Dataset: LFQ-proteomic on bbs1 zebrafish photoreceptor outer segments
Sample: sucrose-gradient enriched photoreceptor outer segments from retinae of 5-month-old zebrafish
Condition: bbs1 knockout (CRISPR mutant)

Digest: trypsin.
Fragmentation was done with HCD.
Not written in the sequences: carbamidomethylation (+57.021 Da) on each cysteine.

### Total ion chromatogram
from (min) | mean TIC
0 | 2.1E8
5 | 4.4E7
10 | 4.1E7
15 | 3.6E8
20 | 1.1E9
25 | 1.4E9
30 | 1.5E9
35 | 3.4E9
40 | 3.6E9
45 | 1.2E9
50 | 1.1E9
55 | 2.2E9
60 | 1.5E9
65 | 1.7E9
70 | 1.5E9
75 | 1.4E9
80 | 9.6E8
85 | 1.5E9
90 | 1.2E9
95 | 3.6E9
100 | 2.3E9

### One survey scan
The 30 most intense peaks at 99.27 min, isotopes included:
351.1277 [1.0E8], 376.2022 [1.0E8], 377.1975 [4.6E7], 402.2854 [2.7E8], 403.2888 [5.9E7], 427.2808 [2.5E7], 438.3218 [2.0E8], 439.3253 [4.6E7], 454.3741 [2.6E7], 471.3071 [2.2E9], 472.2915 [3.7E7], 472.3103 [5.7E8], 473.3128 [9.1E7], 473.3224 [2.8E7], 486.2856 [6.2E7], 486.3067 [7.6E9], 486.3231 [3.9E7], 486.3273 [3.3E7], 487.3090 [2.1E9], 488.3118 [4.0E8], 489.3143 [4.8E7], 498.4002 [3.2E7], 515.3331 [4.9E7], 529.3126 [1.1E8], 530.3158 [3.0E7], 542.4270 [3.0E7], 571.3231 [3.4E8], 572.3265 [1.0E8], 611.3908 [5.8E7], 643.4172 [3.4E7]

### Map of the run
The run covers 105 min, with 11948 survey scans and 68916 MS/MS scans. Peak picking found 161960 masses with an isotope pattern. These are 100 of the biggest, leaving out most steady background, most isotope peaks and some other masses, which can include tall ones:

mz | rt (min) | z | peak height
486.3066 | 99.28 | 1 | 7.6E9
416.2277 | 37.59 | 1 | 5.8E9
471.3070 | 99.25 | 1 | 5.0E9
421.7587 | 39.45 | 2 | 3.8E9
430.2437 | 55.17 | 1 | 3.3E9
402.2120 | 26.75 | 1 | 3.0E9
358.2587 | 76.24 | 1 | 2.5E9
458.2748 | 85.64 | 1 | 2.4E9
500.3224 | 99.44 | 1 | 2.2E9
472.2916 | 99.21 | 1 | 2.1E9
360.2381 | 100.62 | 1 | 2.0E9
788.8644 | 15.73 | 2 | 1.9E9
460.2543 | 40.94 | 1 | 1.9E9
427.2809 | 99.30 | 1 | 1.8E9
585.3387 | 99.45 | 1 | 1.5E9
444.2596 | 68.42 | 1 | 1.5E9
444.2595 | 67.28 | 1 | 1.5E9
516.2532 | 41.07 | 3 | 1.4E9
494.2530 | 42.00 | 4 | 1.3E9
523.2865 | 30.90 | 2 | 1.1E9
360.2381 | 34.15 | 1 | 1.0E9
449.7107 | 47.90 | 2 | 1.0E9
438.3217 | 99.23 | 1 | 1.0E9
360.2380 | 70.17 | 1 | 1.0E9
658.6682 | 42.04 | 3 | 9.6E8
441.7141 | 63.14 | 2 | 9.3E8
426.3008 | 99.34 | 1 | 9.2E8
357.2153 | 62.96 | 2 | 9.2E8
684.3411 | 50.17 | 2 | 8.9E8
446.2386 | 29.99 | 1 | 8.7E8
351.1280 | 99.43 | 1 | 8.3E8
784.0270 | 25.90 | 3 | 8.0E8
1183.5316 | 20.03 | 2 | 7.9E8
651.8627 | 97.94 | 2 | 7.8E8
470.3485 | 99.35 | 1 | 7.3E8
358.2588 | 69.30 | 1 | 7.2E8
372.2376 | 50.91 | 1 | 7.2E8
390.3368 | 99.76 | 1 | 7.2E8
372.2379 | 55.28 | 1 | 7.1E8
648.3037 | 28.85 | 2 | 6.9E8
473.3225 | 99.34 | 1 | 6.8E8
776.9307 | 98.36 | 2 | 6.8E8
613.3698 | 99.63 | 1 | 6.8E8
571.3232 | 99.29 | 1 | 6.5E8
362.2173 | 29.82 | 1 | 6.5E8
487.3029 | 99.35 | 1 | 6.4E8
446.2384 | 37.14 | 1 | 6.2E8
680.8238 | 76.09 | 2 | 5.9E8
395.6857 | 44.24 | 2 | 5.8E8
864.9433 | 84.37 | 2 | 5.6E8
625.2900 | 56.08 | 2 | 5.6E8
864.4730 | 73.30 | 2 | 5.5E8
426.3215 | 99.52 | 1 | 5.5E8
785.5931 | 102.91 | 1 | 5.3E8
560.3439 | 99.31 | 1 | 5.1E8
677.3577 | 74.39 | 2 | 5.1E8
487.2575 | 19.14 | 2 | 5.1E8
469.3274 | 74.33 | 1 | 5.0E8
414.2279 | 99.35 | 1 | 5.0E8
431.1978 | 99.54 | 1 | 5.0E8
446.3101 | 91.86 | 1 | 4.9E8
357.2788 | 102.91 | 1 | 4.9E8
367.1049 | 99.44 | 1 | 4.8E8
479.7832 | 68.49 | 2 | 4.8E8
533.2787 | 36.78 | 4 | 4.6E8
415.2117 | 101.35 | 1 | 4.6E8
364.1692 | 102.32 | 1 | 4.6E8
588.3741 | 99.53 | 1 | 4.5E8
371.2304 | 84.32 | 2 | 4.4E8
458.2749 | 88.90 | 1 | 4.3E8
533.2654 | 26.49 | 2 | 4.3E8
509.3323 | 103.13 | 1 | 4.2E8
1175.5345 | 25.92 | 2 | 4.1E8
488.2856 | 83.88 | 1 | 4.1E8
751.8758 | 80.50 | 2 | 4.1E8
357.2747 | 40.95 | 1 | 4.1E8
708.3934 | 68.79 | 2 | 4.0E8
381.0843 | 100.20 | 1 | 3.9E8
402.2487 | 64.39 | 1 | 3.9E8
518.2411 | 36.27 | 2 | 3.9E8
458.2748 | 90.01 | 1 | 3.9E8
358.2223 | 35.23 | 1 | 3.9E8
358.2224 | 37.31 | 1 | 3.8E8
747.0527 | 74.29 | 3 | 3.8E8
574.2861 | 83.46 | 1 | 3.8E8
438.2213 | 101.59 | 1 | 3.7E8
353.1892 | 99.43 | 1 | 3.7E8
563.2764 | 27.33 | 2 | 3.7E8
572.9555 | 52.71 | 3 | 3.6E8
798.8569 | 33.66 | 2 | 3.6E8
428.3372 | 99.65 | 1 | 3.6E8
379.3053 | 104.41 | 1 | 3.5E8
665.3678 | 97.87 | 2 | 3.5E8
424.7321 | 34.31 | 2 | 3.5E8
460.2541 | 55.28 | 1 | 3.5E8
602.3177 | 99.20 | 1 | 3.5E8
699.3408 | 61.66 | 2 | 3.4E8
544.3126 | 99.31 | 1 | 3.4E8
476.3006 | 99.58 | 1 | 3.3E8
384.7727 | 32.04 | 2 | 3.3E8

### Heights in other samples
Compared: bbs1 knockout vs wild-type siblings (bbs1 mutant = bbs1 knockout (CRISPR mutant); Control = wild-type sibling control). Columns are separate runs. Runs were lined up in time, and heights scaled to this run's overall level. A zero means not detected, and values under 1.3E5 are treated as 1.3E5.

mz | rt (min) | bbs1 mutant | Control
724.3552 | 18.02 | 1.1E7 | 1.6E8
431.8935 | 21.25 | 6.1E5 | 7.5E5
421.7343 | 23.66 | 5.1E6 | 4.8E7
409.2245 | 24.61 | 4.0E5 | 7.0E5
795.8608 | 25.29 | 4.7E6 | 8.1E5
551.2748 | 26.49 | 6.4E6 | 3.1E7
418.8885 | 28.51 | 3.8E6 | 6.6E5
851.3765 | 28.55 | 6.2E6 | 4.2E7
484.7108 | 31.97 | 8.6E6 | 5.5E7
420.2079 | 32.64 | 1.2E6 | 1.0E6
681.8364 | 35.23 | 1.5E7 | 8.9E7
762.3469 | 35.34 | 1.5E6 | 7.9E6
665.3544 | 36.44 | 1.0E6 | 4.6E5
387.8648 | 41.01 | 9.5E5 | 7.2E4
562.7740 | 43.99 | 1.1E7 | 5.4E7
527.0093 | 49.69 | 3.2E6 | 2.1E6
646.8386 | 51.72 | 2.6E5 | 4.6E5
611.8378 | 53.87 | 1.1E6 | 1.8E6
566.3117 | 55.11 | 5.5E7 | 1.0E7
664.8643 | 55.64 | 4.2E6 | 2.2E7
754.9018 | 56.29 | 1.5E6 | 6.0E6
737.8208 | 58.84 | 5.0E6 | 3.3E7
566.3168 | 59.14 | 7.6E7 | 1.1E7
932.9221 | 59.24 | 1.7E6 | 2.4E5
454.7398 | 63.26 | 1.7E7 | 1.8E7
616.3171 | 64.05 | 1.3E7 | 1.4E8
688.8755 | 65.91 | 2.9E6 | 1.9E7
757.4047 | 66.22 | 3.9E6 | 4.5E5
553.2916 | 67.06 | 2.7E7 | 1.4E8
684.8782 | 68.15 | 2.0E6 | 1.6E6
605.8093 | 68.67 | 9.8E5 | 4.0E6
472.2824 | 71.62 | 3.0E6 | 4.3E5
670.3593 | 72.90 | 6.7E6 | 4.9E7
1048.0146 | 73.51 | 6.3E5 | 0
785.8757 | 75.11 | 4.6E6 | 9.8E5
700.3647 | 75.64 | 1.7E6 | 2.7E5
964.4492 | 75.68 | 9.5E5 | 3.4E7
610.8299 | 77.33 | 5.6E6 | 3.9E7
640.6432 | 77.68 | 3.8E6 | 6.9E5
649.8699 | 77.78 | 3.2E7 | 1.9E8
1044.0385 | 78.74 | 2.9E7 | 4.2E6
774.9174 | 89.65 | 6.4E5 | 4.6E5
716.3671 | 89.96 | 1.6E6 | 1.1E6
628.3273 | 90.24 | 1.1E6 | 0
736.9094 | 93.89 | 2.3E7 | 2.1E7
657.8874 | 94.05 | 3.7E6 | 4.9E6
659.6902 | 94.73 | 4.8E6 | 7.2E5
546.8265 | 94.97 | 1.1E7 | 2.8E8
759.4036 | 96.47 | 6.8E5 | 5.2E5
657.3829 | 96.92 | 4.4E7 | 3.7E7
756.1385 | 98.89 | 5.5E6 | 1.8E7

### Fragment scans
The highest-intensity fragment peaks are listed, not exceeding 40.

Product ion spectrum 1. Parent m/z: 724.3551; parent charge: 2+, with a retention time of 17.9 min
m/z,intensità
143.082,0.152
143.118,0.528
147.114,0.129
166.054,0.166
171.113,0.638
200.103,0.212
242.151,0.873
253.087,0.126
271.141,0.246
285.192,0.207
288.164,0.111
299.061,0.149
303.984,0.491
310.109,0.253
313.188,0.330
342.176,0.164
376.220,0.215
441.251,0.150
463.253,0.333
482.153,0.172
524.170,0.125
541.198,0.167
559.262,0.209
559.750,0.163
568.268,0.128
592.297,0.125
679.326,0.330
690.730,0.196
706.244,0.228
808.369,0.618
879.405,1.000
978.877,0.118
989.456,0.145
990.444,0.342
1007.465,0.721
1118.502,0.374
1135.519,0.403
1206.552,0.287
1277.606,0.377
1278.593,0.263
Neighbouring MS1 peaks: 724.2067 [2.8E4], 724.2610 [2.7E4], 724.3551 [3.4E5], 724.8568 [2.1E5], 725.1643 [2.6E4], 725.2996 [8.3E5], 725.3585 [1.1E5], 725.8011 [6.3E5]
Labelled peaks: int(AA) (143.082) | a2 (143.118) | y1 (147.114) | b2 (171.113) | int(AQ) (200.103) | b3 (242.151) | int(AAQ) (271.141) | a4 (285.192) | b4 (313.188) | y3 (376.220) | b5 (441.251) | y4 (463.253) | y10-H2O(2+) (559.262) | y10-NH3(2+) (559.750) | y10(2+) (568.268) | y5 (592.297) | y6 (679.326) | y7 (808.369) | y8 (879.405) | y9-H2O (989.456) | y9-NH3 (990.444) | y9 (1007.465) | y10-NH3 (1118.502) | y10 (1135.519) | y11 (1206.552) | y12 (1277.606)
Peptide: AVAAQQAESESTQK, probability 0.99

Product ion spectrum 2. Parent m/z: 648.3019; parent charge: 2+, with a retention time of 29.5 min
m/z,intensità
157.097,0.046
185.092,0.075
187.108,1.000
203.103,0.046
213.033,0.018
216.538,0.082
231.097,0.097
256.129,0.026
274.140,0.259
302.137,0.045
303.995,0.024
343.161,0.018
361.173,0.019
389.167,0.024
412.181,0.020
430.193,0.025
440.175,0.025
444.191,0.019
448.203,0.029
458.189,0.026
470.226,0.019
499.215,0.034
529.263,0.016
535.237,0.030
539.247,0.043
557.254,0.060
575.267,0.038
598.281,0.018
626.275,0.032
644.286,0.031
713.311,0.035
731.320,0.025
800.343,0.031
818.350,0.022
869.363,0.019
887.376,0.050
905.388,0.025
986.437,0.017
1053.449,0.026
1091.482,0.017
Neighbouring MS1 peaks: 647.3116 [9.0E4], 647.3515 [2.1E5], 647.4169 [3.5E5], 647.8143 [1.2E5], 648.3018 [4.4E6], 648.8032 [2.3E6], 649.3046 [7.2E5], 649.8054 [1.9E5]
Labelled peaks: int(SP-CO) (157.097) | int(SP) (185.092) | y2 (187.108) | a2 (203.103) | b2 (231.097) | y3-H2O (256.129) | y3 (274.140) | b3 (302.137) | a4 (361.173) | b4 (389.167) | b5-H2O (458.189) | y6-H2O (529.263) | b6-H2O (557.254) | b6 (575.267) | b7-H2O (644.286) | b8-H2O (731.320) | b9-H2O (818.350) | b10-H2O (905.388) | b12-H2O (1091.482)
Peptide: TEASSVSSSSVSPA, probability 0.90

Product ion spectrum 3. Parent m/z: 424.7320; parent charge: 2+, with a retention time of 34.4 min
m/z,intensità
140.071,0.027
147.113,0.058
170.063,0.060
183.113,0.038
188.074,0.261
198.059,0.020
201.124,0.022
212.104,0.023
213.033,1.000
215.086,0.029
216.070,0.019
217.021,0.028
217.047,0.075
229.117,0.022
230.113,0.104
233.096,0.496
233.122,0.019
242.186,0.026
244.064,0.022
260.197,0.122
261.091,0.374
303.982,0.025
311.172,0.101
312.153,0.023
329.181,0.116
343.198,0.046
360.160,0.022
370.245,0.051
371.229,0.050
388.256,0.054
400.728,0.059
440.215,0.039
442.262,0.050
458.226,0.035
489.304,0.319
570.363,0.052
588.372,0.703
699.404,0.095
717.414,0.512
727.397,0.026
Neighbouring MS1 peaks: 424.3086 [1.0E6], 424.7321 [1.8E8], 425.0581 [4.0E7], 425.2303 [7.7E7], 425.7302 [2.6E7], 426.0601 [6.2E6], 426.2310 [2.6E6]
Labelled peaks: y1 (147.113) | int(VT-H2O) (183.113) | int(VT) (201.124) | int(TQ-H2O) (212.104) | int(EV) (229.117) | int(TQ) (230.113) | a2 (233.096) | y2-H2O (242.186) | y2 (260.197) | b2 (261.091) | int(VTQ-H2O) (311.172) | int(VTQ) (329.181) | int(TQL) (343.198) | b3 (360.160) | y3-H2O (370.245) | y3-NH3 (371.229) | y3 (388.256) | int(EVTQ) (458.226) | y4 (489.304) | y5-H2O (570.363) | y5 (588.372) | y6-H2O (699.404) | y6 (717.414)
Peptide: MEVTQLK, probability 0.99

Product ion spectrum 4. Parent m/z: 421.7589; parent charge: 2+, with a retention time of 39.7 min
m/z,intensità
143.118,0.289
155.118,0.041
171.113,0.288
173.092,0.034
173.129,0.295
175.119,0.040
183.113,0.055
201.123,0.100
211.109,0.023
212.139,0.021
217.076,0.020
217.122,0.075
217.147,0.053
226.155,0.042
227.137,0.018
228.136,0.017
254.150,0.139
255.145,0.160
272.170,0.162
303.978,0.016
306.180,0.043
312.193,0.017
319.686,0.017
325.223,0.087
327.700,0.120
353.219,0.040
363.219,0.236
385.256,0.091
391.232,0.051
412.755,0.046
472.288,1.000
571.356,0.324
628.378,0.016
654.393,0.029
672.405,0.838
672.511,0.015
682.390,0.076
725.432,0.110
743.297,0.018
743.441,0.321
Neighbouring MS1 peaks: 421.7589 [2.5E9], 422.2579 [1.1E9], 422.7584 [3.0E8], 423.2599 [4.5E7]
Labelled peaks: a2 (143.118) | b2 (171.113) | int(AT) (173.092) | int(TV-CO) (173.129) | y1 (175.119) | int(TV-H2O) (183.113) | int(TV) (201.123) | y4-NH3(2+) (228.136) | b3-H2O (254.150) | y2-NH3 (255.145) | y2 (272.170) | y6-H2O(2+) (327.700) | b4-H2O (353.219) | y7-H2O(2+) (363.219) | y3 (385.256) | prec-H2O(2+) (412.755) | y4 (472.288) | y6-H2O (654.393) | y6 (672.405) | y7-H2O (725.432) | y7 (743.441)
Peptide: VATVSLPR, probability 0.99

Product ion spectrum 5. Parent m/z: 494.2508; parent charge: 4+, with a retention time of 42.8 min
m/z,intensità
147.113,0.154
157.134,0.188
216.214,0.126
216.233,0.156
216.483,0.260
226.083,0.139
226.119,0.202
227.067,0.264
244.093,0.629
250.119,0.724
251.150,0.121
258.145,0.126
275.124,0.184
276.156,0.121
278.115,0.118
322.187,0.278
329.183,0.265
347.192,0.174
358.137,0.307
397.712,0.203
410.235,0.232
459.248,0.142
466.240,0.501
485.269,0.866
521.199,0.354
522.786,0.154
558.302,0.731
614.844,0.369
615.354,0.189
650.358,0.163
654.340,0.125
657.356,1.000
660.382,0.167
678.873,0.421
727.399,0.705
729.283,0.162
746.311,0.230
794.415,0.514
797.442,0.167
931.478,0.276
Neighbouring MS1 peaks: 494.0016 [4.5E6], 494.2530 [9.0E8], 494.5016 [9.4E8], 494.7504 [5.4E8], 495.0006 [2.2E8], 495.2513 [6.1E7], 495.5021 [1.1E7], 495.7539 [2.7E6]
Labelled peaks: y1 (147.113) | b2-H2O (226.083) | int(PGA) (226.119) | b2-NH3 (227.067) | b2 (244.093) | int(NY-CO) (250.119) | int(IH) (251.150) | y2-H2O (258.145) | int(HH) (275.124) | y2 (276.156) | int(NY) (278.115) | int(AIH) (322.187) | y6(2+) (329.183) | y3 (347.192) | b3 (358.137) | y7(2+) (397.712) | y11(3+) (410.235) | int(AIHH) (459.248) | y8(2+) (466.240) | y14(3+) (485.269) | b4 (521.199) | y9(2+) (522.786) | y10(2+) (558.302) | y11(2+) (614.844) | y12(2+) (650.358) | y6 (657.356) | y13(2+) (678.873) | y14(2+) (727.399) | b7-NH3 (729.283) | b7 (746.311) | y7 (794.415) | y8 (931.478)
Peptide: DQNYPGAIAIHHPNVAEK, probability 0.99

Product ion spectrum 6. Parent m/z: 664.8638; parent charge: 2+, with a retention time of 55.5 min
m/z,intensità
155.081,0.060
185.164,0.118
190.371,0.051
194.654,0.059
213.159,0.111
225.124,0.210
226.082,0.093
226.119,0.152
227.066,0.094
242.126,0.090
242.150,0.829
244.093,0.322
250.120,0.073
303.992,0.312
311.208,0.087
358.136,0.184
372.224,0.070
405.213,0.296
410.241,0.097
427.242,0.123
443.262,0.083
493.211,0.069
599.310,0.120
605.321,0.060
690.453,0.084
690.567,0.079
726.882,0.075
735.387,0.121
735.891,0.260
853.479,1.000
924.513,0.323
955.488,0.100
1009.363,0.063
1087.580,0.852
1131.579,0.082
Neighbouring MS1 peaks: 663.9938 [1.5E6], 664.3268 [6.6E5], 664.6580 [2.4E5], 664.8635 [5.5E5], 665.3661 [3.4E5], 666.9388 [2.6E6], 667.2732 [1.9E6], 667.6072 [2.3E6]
Labelled peaks: int(GP) (155.081) | b2-NH3 (225.124) | int(AGP) (226.119) | b2 (242.150) | y4 (372.224) | b3 (405.213) | y9(2+) (427.242) | y5 (443.262) | y9 (853.479) | y10 (924.513) | y11 (1087.580)
Peptide: IQYAPAELAAGPK, probability 0.90

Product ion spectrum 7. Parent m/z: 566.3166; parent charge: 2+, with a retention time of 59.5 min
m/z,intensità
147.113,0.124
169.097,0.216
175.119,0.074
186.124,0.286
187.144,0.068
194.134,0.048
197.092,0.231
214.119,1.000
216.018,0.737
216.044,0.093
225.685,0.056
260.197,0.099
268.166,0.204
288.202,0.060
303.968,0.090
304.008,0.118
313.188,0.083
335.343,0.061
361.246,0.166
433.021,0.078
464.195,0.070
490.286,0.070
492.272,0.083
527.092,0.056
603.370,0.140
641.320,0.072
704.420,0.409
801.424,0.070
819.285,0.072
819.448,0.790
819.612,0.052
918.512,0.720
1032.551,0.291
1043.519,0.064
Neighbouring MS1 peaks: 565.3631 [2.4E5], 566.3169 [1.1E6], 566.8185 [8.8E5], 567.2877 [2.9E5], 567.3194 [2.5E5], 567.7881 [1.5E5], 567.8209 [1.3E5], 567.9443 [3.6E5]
Labelled peaks: y1 (147.113) | a2 (186.124) | b2-NH3 (197.092) | b2 (214.119) | y2 (260.197) | b3 (313.188) | y3 (361.246) | y4 (490.286) | y5 (603.370) | y6 (704.420) | y7-H2O (801.424) | y7 (819.448) | y8 (918.512) | y9 (1032.551)
Peptide: VNVDTLETLK, probability 0.99

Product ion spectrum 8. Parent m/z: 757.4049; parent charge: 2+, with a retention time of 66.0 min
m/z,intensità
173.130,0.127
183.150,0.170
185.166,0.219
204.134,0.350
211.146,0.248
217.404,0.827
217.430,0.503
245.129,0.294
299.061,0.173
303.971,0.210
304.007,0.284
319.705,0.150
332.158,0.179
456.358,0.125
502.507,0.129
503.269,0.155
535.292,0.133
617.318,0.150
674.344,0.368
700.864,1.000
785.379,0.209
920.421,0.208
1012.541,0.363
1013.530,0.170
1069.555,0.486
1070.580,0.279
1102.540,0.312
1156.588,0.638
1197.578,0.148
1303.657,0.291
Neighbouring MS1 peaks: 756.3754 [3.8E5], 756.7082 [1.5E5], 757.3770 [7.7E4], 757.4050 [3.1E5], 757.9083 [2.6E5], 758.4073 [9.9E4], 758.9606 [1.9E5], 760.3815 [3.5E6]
Labelled peaks: a2 (183.150) | y2 (204.134) | b2 (211.146) | int(PF) (245.129) | int(PFS) (332.158) | y11(2+) (535.292) | y6 (617.318) | y7 (674.344) | y14(2+) (700.864) | y8-NH3 (785.379) | y10 (1012.541) | y11 (1069.555) | y12 (1156.588) | y13 (1303.657)
Peptide: IPFSGPIQGGLQDGK, probability 0.99

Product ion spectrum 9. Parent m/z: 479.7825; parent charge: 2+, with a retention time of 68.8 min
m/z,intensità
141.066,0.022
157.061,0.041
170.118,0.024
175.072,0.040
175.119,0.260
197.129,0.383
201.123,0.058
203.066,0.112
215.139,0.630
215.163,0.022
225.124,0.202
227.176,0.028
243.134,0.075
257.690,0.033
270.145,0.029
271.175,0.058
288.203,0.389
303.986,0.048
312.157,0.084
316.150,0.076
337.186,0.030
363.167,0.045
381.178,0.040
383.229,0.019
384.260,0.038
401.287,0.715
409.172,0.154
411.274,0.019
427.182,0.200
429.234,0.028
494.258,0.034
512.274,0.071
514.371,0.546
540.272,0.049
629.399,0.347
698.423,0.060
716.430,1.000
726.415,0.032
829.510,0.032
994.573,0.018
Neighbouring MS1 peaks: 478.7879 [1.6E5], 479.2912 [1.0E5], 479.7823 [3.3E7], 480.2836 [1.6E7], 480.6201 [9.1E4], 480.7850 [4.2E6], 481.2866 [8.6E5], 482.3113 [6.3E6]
Labelled peaks: int(SD-CO) (175.072) | y1 (175.119) | int(LS) (201.123) | int(SD) (203.066) | a2 (215.139) | b2-H2O (225.124) | int(II) (227.176) | b2 (243.134) | y4(2+) (257.690) | y2-NH3 (271.175) | y2 (288.203) | b3-H2O (312.157) | int(LSD) (316.150) | y3-NH3 (384.260) | y3 (401.287) | b4-H2O (427.182) | int(LSDI) (429.234) | y4 (514.371) | b5-H2O (540.272) | y5 (629.399) | y6-H2O (698.423) | y6 (716.430) | y7 (829.510)
Peptide: ELSDIILR, probability 0.99

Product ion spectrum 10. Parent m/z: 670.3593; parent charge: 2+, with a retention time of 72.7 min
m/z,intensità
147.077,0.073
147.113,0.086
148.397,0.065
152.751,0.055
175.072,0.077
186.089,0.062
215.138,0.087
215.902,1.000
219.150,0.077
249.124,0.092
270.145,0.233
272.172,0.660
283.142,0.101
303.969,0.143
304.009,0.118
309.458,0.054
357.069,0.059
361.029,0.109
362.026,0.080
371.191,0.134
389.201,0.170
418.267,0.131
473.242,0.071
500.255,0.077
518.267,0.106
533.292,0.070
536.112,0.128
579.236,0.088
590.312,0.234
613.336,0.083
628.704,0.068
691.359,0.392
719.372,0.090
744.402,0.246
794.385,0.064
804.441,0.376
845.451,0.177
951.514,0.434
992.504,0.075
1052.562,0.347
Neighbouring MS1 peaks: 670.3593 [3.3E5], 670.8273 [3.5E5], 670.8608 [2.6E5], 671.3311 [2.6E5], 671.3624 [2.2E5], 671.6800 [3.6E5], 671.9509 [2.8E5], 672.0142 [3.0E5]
Labelled peaks: a2 (147.077) | y1 (147.113) | b2 (175.072) | int(LT) (215.138) | int(TF) (249.124) | b3-H2O (270.145) | b4-H2O (371.191) | b4 (389.201) | y4 (418.267) | b5-H2O (518.267) | y5 (533.292) | y6 (590.312) | y7 (691.359) | y8 (804.441) | y9 (951.514) | y10 (1052.562)
Peptide: SSLTFLTGDVATK, probability 0.99

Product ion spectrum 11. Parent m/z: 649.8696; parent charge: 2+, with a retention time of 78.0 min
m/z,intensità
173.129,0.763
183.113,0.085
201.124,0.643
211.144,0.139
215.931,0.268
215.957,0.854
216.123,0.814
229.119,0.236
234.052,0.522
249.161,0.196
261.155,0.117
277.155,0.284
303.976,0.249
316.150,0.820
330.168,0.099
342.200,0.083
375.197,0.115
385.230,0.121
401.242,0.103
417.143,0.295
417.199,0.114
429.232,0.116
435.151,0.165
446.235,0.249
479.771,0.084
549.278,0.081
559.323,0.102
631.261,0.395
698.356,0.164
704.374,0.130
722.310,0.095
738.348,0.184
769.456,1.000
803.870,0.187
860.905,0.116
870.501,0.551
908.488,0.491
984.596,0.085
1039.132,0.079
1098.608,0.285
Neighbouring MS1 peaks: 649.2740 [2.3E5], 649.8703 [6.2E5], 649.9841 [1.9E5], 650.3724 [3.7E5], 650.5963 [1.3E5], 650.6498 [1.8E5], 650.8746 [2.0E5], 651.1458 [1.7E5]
Labelled peaks: a2 (173.129) | b2-H2O (183.113) | b2 (201.124) | int(PL) (211.144) | int(LD) (229.119) | y2 (261.155) | b3 (316.150) | int(DIT) (330.168) | int(LDI) (342.200) | y3 (375.197) | y7(2+) (385.230) | a4 (401.242) | b4 (429.232) | y4 (446.235) | y5 (559.323) | y7 (769.456) | y8 (870.501) | y10 (1098.608)
Peptide: SLDITPLLANNK, probability 0.99

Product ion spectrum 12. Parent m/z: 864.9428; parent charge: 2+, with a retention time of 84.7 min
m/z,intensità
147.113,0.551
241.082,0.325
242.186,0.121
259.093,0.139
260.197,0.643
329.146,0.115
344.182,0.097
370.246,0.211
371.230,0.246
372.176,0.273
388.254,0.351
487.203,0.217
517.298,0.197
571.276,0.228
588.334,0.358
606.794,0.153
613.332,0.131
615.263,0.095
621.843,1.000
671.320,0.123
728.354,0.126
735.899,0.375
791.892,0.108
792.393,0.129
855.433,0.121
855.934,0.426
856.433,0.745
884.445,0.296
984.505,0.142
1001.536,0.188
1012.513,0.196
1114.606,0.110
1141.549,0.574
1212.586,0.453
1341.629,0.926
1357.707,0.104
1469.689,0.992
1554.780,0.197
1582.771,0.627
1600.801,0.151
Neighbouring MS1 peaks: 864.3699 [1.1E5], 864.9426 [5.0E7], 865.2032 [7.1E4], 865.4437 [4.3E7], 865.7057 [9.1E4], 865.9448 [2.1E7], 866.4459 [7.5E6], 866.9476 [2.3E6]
Labelled peaks: y1 (147.113) | b2-H2O (241.082) | y2-H2O (242.186) | b2 (259.093) | y2 (260.197) | int(QEA) (329.146) | a3 (344.182) | y3-H2O (370.246) | y3-NH3 (371.230) | b3 (372.176) | y3 (388.254) | b4 (487.203) | y4 (517.298) | b9(2+) (571.276) | y5 (588.334) | b10(2+) (606.794) | y10-NH3(2+) (613.332) | b5 (615.263) | y10(2+) (621.843) | b11(2+) (671.320) | y12(2+) (735.899) | b13(2+) (791.892) | b13(2+) 13C (792.393) | prec-H2O(2+) (855.934) | prec-NH3(2+) (856.433) | b7 (884.445) | y8-NH3 (984.505) | y8 (1001.536) | b8 (1012.513) | b9 (1141.549) | b10 (1212.586) | b11 (1341.629) | y11 (1357.707) | b12 (1469.689) | a13 (1554.780) | b13 (1582.771)
Peptide: (ac)-SELDQLRQEAEQLK, probability 0.99

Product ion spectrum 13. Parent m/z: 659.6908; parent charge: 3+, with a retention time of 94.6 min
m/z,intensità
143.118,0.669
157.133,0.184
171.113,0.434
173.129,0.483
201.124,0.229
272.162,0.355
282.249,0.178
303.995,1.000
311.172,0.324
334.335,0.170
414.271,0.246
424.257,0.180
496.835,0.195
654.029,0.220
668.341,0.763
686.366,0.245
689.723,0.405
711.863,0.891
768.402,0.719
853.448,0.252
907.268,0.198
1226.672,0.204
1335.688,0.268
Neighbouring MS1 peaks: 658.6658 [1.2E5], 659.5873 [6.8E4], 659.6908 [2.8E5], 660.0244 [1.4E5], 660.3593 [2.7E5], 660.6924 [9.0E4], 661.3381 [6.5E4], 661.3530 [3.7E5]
Labelled peaks: a2 (143.118) | b2 (171.113) | int(LS-CO) (173.129) | int(LS) (201.124) | b3 (272.162) | b4-H2O (311.172) | b5-H2O (424.257) | y11(2+) (668.341) | y12(2+) (711.863) | y13(2+) (768.402) | y15(2+) (853.448) | y11 (1335.688)
Peptide: GLTGLLSPVNFLDHTQHK, probability 0.90

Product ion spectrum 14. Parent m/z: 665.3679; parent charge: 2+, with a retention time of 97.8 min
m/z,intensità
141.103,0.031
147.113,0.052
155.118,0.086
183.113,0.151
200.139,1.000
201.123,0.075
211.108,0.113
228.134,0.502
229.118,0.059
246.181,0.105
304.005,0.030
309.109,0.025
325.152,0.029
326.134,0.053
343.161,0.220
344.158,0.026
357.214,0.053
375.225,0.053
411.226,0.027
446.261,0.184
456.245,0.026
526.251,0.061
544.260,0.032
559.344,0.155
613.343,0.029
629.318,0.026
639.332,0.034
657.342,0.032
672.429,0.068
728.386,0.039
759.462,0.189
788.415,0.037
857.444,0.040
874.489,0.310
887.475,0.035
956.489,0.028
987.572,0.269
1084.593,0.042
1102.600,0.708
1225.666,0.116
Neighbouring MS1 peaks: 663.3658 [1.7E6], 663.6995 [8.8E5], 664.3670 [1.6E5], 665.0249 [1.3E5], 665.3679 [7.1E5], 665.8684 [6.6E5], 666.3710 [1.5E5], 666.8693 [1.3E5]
Labelled peaks: y1 (147.113) | int(SI-H2O) (183.113) | a2 (200.139) | int(SI) (201.123) | b2-NH3 (211.108) | b2 (228.134) | int(LD) (229.118) | y2 (246.181) | b3-H2O (325.152) | b3-NH3 (326.134) | b3 (343.161) | y3-H2O (357.214) | y3 (375.225) | y4 (446.261) | b4 (456.245) | y5 (559.344) | y6 (672.429) | y7 (759.462) | y8 (874.489) | y9 (987.572) | y10-H2O (1084.593) | y10 (1102.600)
Peptide: NLDLDSIIAEVK, probability 0.99

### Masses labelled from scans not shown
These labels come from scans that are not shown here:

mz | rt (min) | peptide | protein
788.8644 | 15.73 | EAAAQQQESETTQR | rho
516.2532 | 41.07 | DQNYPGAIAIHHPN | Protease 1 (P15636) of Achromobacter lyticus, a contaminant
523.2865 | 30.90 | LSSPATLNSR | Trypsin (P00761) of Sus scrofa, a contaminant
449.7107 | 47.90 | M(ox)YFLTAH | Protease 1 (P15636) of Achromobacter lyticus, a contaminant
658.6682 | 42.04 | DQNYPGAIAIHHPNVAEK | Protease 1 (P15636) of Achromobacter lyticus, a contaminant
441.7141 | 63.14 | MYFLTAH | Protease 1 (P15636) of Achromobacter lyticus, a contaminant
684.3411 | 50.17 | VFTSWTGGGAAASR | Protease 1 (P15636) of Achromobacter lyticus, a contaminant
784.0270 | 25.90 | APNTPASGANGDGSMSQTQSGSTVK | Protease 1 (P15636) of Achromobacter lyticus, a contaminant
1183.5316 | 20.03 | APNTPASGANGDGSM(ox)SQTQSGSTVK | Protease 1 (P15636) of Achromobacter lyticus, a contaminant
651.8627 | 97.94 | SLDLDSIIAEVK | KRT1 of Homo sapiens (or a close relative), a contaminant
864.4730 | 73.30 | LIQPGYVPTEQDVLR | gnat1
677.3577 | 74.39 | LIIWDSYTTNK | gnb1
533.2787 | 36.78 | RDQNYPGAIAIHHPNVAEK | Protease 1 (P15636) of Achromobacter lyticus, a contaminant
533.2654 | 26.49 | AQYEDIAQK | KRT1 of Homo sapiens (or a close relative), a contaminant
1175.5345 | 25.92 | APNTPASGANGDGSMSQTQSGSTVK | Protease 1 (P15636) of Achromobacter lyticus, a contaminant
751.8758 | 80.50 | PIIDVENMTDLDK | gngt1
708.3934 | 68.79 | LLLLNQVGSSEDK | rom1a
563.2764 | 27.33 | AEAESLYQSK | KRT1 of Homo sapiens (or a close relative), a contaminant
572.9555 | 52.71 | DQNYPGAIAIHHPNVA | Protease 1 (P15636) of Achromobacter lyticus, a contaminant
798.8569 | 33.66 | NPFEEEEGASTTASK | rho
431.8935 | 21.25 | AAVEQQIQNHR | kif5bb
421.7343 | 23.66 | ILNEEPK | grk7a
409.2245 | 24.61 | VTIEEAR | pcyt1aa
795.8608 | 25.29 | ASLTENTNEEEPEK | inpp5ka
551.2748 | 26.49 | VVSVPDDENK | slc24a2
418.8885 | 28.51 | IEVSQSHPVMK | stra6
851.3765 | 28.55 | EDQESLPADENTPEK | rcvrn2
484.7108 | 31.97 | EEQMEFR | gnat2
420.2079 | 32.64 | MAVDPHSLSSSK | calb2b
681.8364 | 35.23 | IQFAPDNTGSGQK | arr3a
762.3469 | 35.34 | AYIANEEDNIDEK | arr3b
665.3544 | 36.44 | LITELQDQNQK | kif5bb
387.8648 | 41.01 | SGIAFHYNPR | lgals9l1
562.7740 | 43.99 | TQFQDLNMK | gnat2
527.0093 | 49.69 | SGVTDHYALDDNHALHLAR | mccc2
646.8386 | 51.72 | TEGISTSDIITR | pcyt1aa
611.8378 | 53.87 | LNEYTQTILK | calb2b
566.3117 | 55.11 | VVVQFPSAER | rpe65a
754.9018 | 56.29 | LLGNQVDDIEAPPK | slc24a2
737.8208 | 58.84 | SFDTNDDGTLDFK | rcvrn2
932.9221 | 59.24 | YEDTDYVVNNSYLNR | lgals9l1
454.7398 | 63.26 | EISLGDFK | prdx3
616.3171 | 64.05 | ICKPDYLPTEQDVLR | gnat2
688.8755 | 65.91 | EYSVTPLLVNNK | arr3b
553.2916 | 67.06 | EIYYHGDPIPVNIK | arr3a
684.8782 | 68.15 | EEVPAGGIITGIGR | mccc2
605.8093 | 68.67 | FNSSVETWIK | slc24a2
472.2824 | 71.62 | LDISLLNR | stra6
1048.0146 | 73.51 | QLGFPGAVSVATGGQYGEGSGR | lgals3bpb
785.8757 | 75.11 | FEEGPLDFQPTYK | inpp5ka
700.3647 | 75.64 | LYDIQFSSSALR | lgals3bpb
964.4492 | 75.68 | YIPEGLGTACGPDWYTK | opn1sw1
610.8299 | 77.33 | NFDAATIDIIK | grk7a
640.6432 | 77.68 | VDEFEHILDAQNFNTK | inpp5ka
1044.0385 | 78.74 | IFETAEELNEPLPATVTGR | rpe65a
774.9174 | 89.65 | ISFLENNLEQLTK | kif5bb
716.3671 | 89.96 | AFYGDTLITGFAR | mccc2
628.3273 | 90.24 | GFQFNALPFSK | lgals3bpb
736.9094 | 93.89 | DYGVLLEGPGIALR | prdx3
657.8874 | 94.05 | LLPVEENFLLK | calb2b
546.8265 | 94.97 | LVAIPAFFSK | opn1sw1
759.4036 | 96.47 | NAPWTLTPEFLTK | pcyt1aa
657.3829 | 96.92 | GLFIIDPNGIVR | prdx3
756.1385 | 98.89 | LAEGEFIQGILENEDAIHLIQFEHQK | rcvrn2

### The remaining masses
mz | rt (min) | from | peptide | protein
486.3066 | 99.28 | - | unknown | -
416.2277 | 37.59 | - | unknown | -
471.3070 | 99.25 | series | likely an ethoxylated polymer, in a series 44.026 Da apart in neutral mass | -
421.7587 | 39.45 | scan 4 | VATVSLPR | Trypsin (P00761) of Sus scrofa, a contaminant
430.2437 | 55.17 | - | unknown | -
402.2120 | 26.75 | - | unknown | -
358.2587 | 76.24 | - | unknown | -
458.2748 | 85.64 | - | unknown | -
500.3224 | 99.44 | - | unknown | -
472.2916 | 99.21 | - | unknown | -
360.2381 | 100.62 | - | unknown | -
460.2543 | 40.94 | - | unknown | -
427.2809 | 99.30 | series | likely an ethoxylated polymer, in a series 44.026 Da apart in neutral mass | -
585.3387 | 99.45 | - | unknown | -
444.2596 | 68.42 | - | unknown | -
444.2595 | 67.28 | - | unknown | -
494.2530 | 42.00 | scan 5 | DQNYPGAIAIHHPNVAEK | Protease 1 (P15636) of Achromobacter lyticus, a contaminant
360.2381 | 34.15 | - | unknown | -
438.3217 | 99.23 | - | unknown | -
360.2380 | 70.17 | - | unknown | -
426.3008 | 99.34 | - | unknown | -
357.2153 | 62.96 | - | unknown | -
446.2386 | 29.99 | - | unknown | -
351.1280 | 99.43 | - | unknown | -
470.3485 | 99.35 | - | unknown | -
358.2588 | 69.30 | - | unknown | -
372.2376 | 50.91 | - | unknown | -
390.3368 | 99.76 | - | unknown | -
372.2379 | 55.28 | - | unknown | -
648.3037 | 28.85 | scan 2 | TEASSVSSSSVSPA | rho
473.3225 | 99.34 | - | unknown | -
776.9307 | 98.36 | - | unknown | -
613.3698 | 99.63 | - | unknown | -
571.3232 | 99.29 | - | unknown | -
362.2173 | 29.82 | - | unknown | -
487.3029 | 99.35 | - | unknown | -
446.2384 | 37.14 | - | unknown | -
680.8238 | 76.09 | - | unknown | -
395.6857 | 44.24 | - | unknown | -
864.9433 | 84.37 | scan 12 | (ac)-SELDQLRQEAEQLK | gnb1
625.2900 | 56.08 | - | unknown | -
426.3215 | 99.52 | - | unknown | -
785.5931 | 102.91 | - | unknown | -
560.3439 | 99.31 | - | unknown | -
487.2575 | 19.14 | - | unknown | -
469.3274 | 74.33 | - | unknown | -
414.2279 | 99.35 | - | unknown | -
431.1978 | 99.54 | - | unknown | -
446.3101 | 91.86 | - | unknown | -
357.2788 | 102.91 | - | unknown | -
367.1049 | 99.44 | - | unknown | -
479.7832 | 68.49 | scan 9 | ELSDIILR | gnat1
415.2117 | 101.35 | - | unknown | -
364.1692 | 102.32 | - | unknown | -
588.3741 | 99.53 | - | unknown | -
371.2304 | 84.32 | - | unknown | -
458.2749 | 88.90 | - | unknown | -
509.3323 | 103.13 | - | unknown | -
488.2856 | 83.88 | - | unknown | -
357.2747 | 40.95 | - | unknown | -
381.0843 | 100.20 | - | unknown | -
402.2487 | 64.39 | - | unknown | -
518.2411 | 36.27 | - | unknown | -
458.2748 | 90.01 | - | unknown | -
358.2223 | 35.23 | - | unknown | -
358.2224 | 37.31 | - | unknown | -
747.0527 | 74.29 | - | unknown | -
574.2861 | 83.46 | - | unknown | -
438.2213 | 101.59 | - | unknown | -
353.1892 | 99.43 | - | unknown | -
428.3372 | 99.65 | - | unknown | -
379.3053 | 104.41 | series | likely an ethoxylated polymer, in a series 44.026 Da apart in neutral mass | -
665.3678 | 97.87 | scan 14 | NLDLDSIIAEVK | KRT2 of Homo sapiens (or a close relative), a contaminant
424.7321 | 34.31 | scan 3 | MEVTQLK | gngt1
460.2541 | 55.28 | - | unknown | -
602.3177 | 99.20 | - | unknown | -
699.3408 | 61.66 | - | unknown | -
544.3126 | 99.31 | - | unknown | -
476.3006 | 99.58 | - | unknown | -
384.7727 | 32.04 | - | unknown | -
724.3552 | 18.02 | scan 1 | AVAAQQAESESTQK | opn1sw1
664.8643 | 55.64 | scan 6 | IQYAPAELAAGPK | arr3b
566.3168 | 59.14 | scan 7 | VNVDTLETLK | rpe65a
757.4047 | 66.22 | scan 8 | IPFSGPIQGGLQDGK | lgals9l1
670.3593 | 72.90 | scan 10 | SSLTFLTGDVATK | grk7a
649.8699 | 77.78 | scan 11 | SLDITPLLANNK | arr3a
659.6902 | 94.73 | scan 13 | GLTGLLSPVNFLDHTQHK | stra6

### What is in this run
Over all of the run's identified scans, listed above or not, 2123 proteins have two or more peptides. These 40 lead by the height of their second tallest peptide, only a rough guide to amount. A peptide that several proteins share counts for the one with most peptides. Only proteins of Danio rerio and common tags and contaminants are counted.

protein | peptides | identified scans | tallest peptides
Protease 1 (P15636, Achromobacter lyticus), a common contaminant | 60 | 489 | 1.9E9 1.4E9 1.3E9
Trypsin (P00761, Sus scrofa), a common contaminant | 23 | 150 | 3.8E9 1.1E9 2.3E8
Rhodopsin (rho, P35359) | 12 | 52 | 1.9E9 6.9E8 3.6E8
Guanine nucleotide-binding protein G(I)/G(S)/G(T) subunit beta-1 (gnb1, Q6PH57) | 32 | 98 | 6.2E8 5.6E8 5.1E8
Guanine nucleotide-binding protein (G protein), alpha transducing activity polypeptide 1 (gnat1, Q90WX6) | 32 | 219 | 6.4E8 5.5E8 4.8E8
Keratin, type II cytoskeletal 1 (KRT1, P04264, Homo sapiens), a common contaminant | 56 | 185 | 7.8E8 4.3E8 4.1E8
Guanine nucleotide-binding protein subunit gamma (gngt1, Q6PBN9) | 5 | 78 | 4.1E8 3.5E8 7.4E6
Actin, cytoplasmic 1 (actba, Q7ZVI7) | 34 | 110 | 4.5E8 2.9E8 1.9E8
Keratin, type I cytoskeletal 10 (KRT10, P13645, Homo sapiens), a common contaminant | 39 | 88 | 2.8E8 2.6E8 2.6E8
ATP synthase subunit alpha (atp5fa1, Q08BA1) | 35 | 151 | 2.5E8 2.0E8 1.9E8
Keratin, type II cytoskeletal 2 epidermal (KRT2, P35908, Homo sapiens), a common contaminant | 41 | 111 | 3.5E8 2.0E8 1.5E8
ADP/ATP translocase (slc25a5, Q8JHI0) | 21 | 55 | 2.2E8 2.0E8 1.7E8
ATP synthase subunit beta (atp5f1b, A8WGC6) | 33 | 122 | 1.8E8 1.7E8 1.4E8
Polyubiquitin-C (si:ch211-202a12.4, A0AC58JLK5) | 8 | 29 | 1.7E8 1.6E8 1.1E8
Creatine kinase S-type, mitochondrial (ckmt2a, A0A0R4IFJ7) | 41 | 162 | 1.6E8 1.5E8 1.3E8
Keratin, type I cytoskeletal 9 (KRT9, P35527, Homo sapiens), a common contaminant | 35 | 104 | 2.0E8 1.5E8 1.2E8
Isocitrate dehydrogenase [NADP] (idh2, Q7ZUP6) | 30 | 85 | 2.2E8 1.4E8 1.3E8
S-arrestin (saga, Q6NUV2) | 29 | 72 | 2.0E8 1.4E8 7.7E7
Rod outer segment membrane protein 1a isoform X1 (rom1a, A0AC58JI60) | 9 | 32 | 4.0E8 1.3E8 1.3E8
creatine kinase (ckbb, Q8AY63) | 25 | 79 | 1.2E8 1.2E8 1.0E8
Malate dehydrogenase (mdh2, Q7T334) | 18 | 39 | 1.5E8 1.1E8 7.8E7
Sodium/potassium-transporting ATPase subunit alpha (atp1a3b, Q4KMK4) | 54 | 124 | 1.0E8 1.0E8 8.9E7
Tubulin alpha chain (tuba1a, Q6NWK7) | 36 | 68 | 1.6E8 1.0E8 8.4E7
ATP synthase subunit d, mitochondrial (atp5pd, Q6PC77) | 11 | 21 | 1.3E8 1.0E8 8.0E7
Zgc:56548 (rom1b, Q7ZWC5) | 5 | 13 | 2.6E8 1.0E8 7.2E7
Histone H4 (LOC141381029, A0AC58IZ17) | 7 | 19 | 1.2E8 9.8E7 9.4E7
Histone cluster 1 H2A family member 4 (hist1h2a4, A0AC58IZF0) | 10 | 20 | 2.2E8 9.3E7 7.1E7
Cellular retinaldehyde-binding protein b (rlbp1b, Q6P027) | 27 | 56 | 8.1E7 7.0E7 5.5E7
Fructose-bisphosphate aldolase C-B (aldocb, Q8JH70) | 19 | 37 | 7.0E7 6.5E7 4.8E7
Calmodulin (calm1a, Q6PI52) | 11 | 20 | 1.0E8 6.4E7 4.4E7
ATP synthase-coupling factor 6, mitochondrial (atp5pf, B8JM34) | 5 | 6 | 7.9E7 6.2E7 5.0E7
Tubulin beta chain (tubb4b, Q6P5M9) | 44 | 108 | 1.1E8 5.9E7 4.7E7
Guanine nucleotide-binding protein G(I)/G(S)/G(T) subunit beta-3b isoform X1 (gnb3b, A0AC58HXX6) | 16 | 34 | 6.0E7 5.9E7 5.6E7
Retinoid isomerohydrolase (rpe65a, Q6PBW5) | 30 | 56 | 7.6E7 5.5E7 4.1E7
Phosphodiesterase (pde6c, Q6P4P8) | 45 | 81 | 5.7E7 5.3E7 4.5E7
Non-selective voltage-gated ion channel VDAC2 (vdac2, Q8AWD0) | 12 | 28 | 7.0E7 5.3E7 3.7E7
Glyceraldehyde-3-phosphate dehydrogenase 2 (gapdh-2, Q5MJ86) | 16 | 40 | 6.8E7 5.2E7 4.4E7
14-3-3 protein epsilon (ywhae2, Q5CZQ1) | 23 | 43 | 1.1E8 5.1E7 2.4E7
Cytochrome c oxidase subunit 5A, mitochondrial (cox5aa, Q4VBU7) | 11 | 16 | 5.2E7 5.1E7 2.5E7
Uncharacterized protein cngb1a isoform X2 (cngb1a, A0AB32TCB0) | 33 | 60 | 5.9E7 4.8E7 2.8E7

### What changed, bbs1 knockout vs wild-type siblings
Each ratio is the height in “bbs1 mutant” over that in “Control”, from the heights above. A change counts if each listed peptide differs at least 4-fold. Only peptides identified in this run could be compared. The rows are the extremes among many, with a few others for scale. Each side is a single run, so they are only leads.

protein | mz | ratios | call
Galectin (lgals9l1, Q6PBV2) | 757.4047, 932.9221, 387.8648 | 8.7, 7.1, over 7.3 | more in bbs1 mutant
Retinoid isomerohydrolase (rpe65a, Q6PBW5) | 566.3168, 566.3117, 1044.0385 | 6.9, 5.5, 6.9 | more in bbs1 mutant
Receptor for retinol uptake stra6 (stra6, F1RAX4) | 659.6902, 418.8885, 472.2824 | 6.7, 5.8, 7 | more in bbs1 mutant
Galectin-3-binding protein B (lgals3bpb, Q6NY73) | 700.3647, 628.3273, 1048.0146 | 6.3, over 8.5, over 4.8 | more in bbs1 mutant
Inositol polyphosphate 5-phosphatase Ka isoform X1 (inpp5ka, A0A8M3AHJ9) | 795.8608, 785.8757, 640.6432 | 5.8, 4.7, 5.5 | more in bbs1 mutant
Methylcrotonoyl-CoA carboxylase beta chain, mitochondrial (mccc2, Q6NWI5) | 527.0093, 684.8782, 716.3671 | 1.52, 1.2, 1.45 | not clearly different
Kinesin-like protein (kif5bb, A0A0R4IRM1) | 665.3544, 774.9174, 431.8935 | 2.2, 1.4, 0.81 | not clearly different
Thioredoxin-dependent peroxide reductase, mitochondrial (prdx3, Q5BJB9) | 657.3829, 736.9094, 454.7398 | 1.2, 1.1, 0.94 | not clearly different
Calbindin 2, (Calretinin) (calb2b, Q6PC56) | 657.8874, 420.2079, 611.8378 | 0.76, 1.2, 0.61 | not clearly different
choline-phosphate cytidylyltransferase (pcyt1aa, A0A8M9Q8R8) | 759.4036, 409.2245, 646.8386 | 1.3, 0.57, 0.57 | not clearly different
Sodium/potassium/calcium exchanger 2-like isoform X1 (slc24a2, A0AC58JFG3) | 551.2748, 754.9018, 605.8093 | 0.21, 0.25, 0.24 | less in bbs1 mutant
Arrestin 3b, retinal (X-arrestin) isoform X1 (arr3b, A0AC58H749) | 664.8643, 688.8755, 762.3469 | 0.19, 0.15, 0.19 | less in bbs1 mutant
Arrestin 3a, retinal (X-arrestin) isoform X1 (arr3a, A0AC58GJK7) | 649.8699, 553.2916, 681.8364 | 0.17, 0.19, 0.17 | less in bbs1 mutant
Guanine nucleotide-binding protein G(T) subunit alpha-2 isoform X1 (gnat2, A0AC58G638) | 616.3171, 562.7740, 484.7108 | 0.093, 0.2, 0.16 | less in bbs1 mutant
Recoverin (rcvrn2, Q6PC38) | 851.3765, 756.1385, 737.8208 | 0.15, 0.31, 0.15 | not clearly different
Rhodopsin kinase grk7a (grk7a, Q49HM9) | 670.3593, 610.8299, 421.7343 | 0.14, 0.14, 0.11 | less in bbs1 mutant
Opsin-1, short-wave-sensitive 1 (opn1sw1, Q9W6A9) | 724.3552, 546.8265, 964.4492 | 0.069, 0.039, 0.028 | less in bbs1 mutant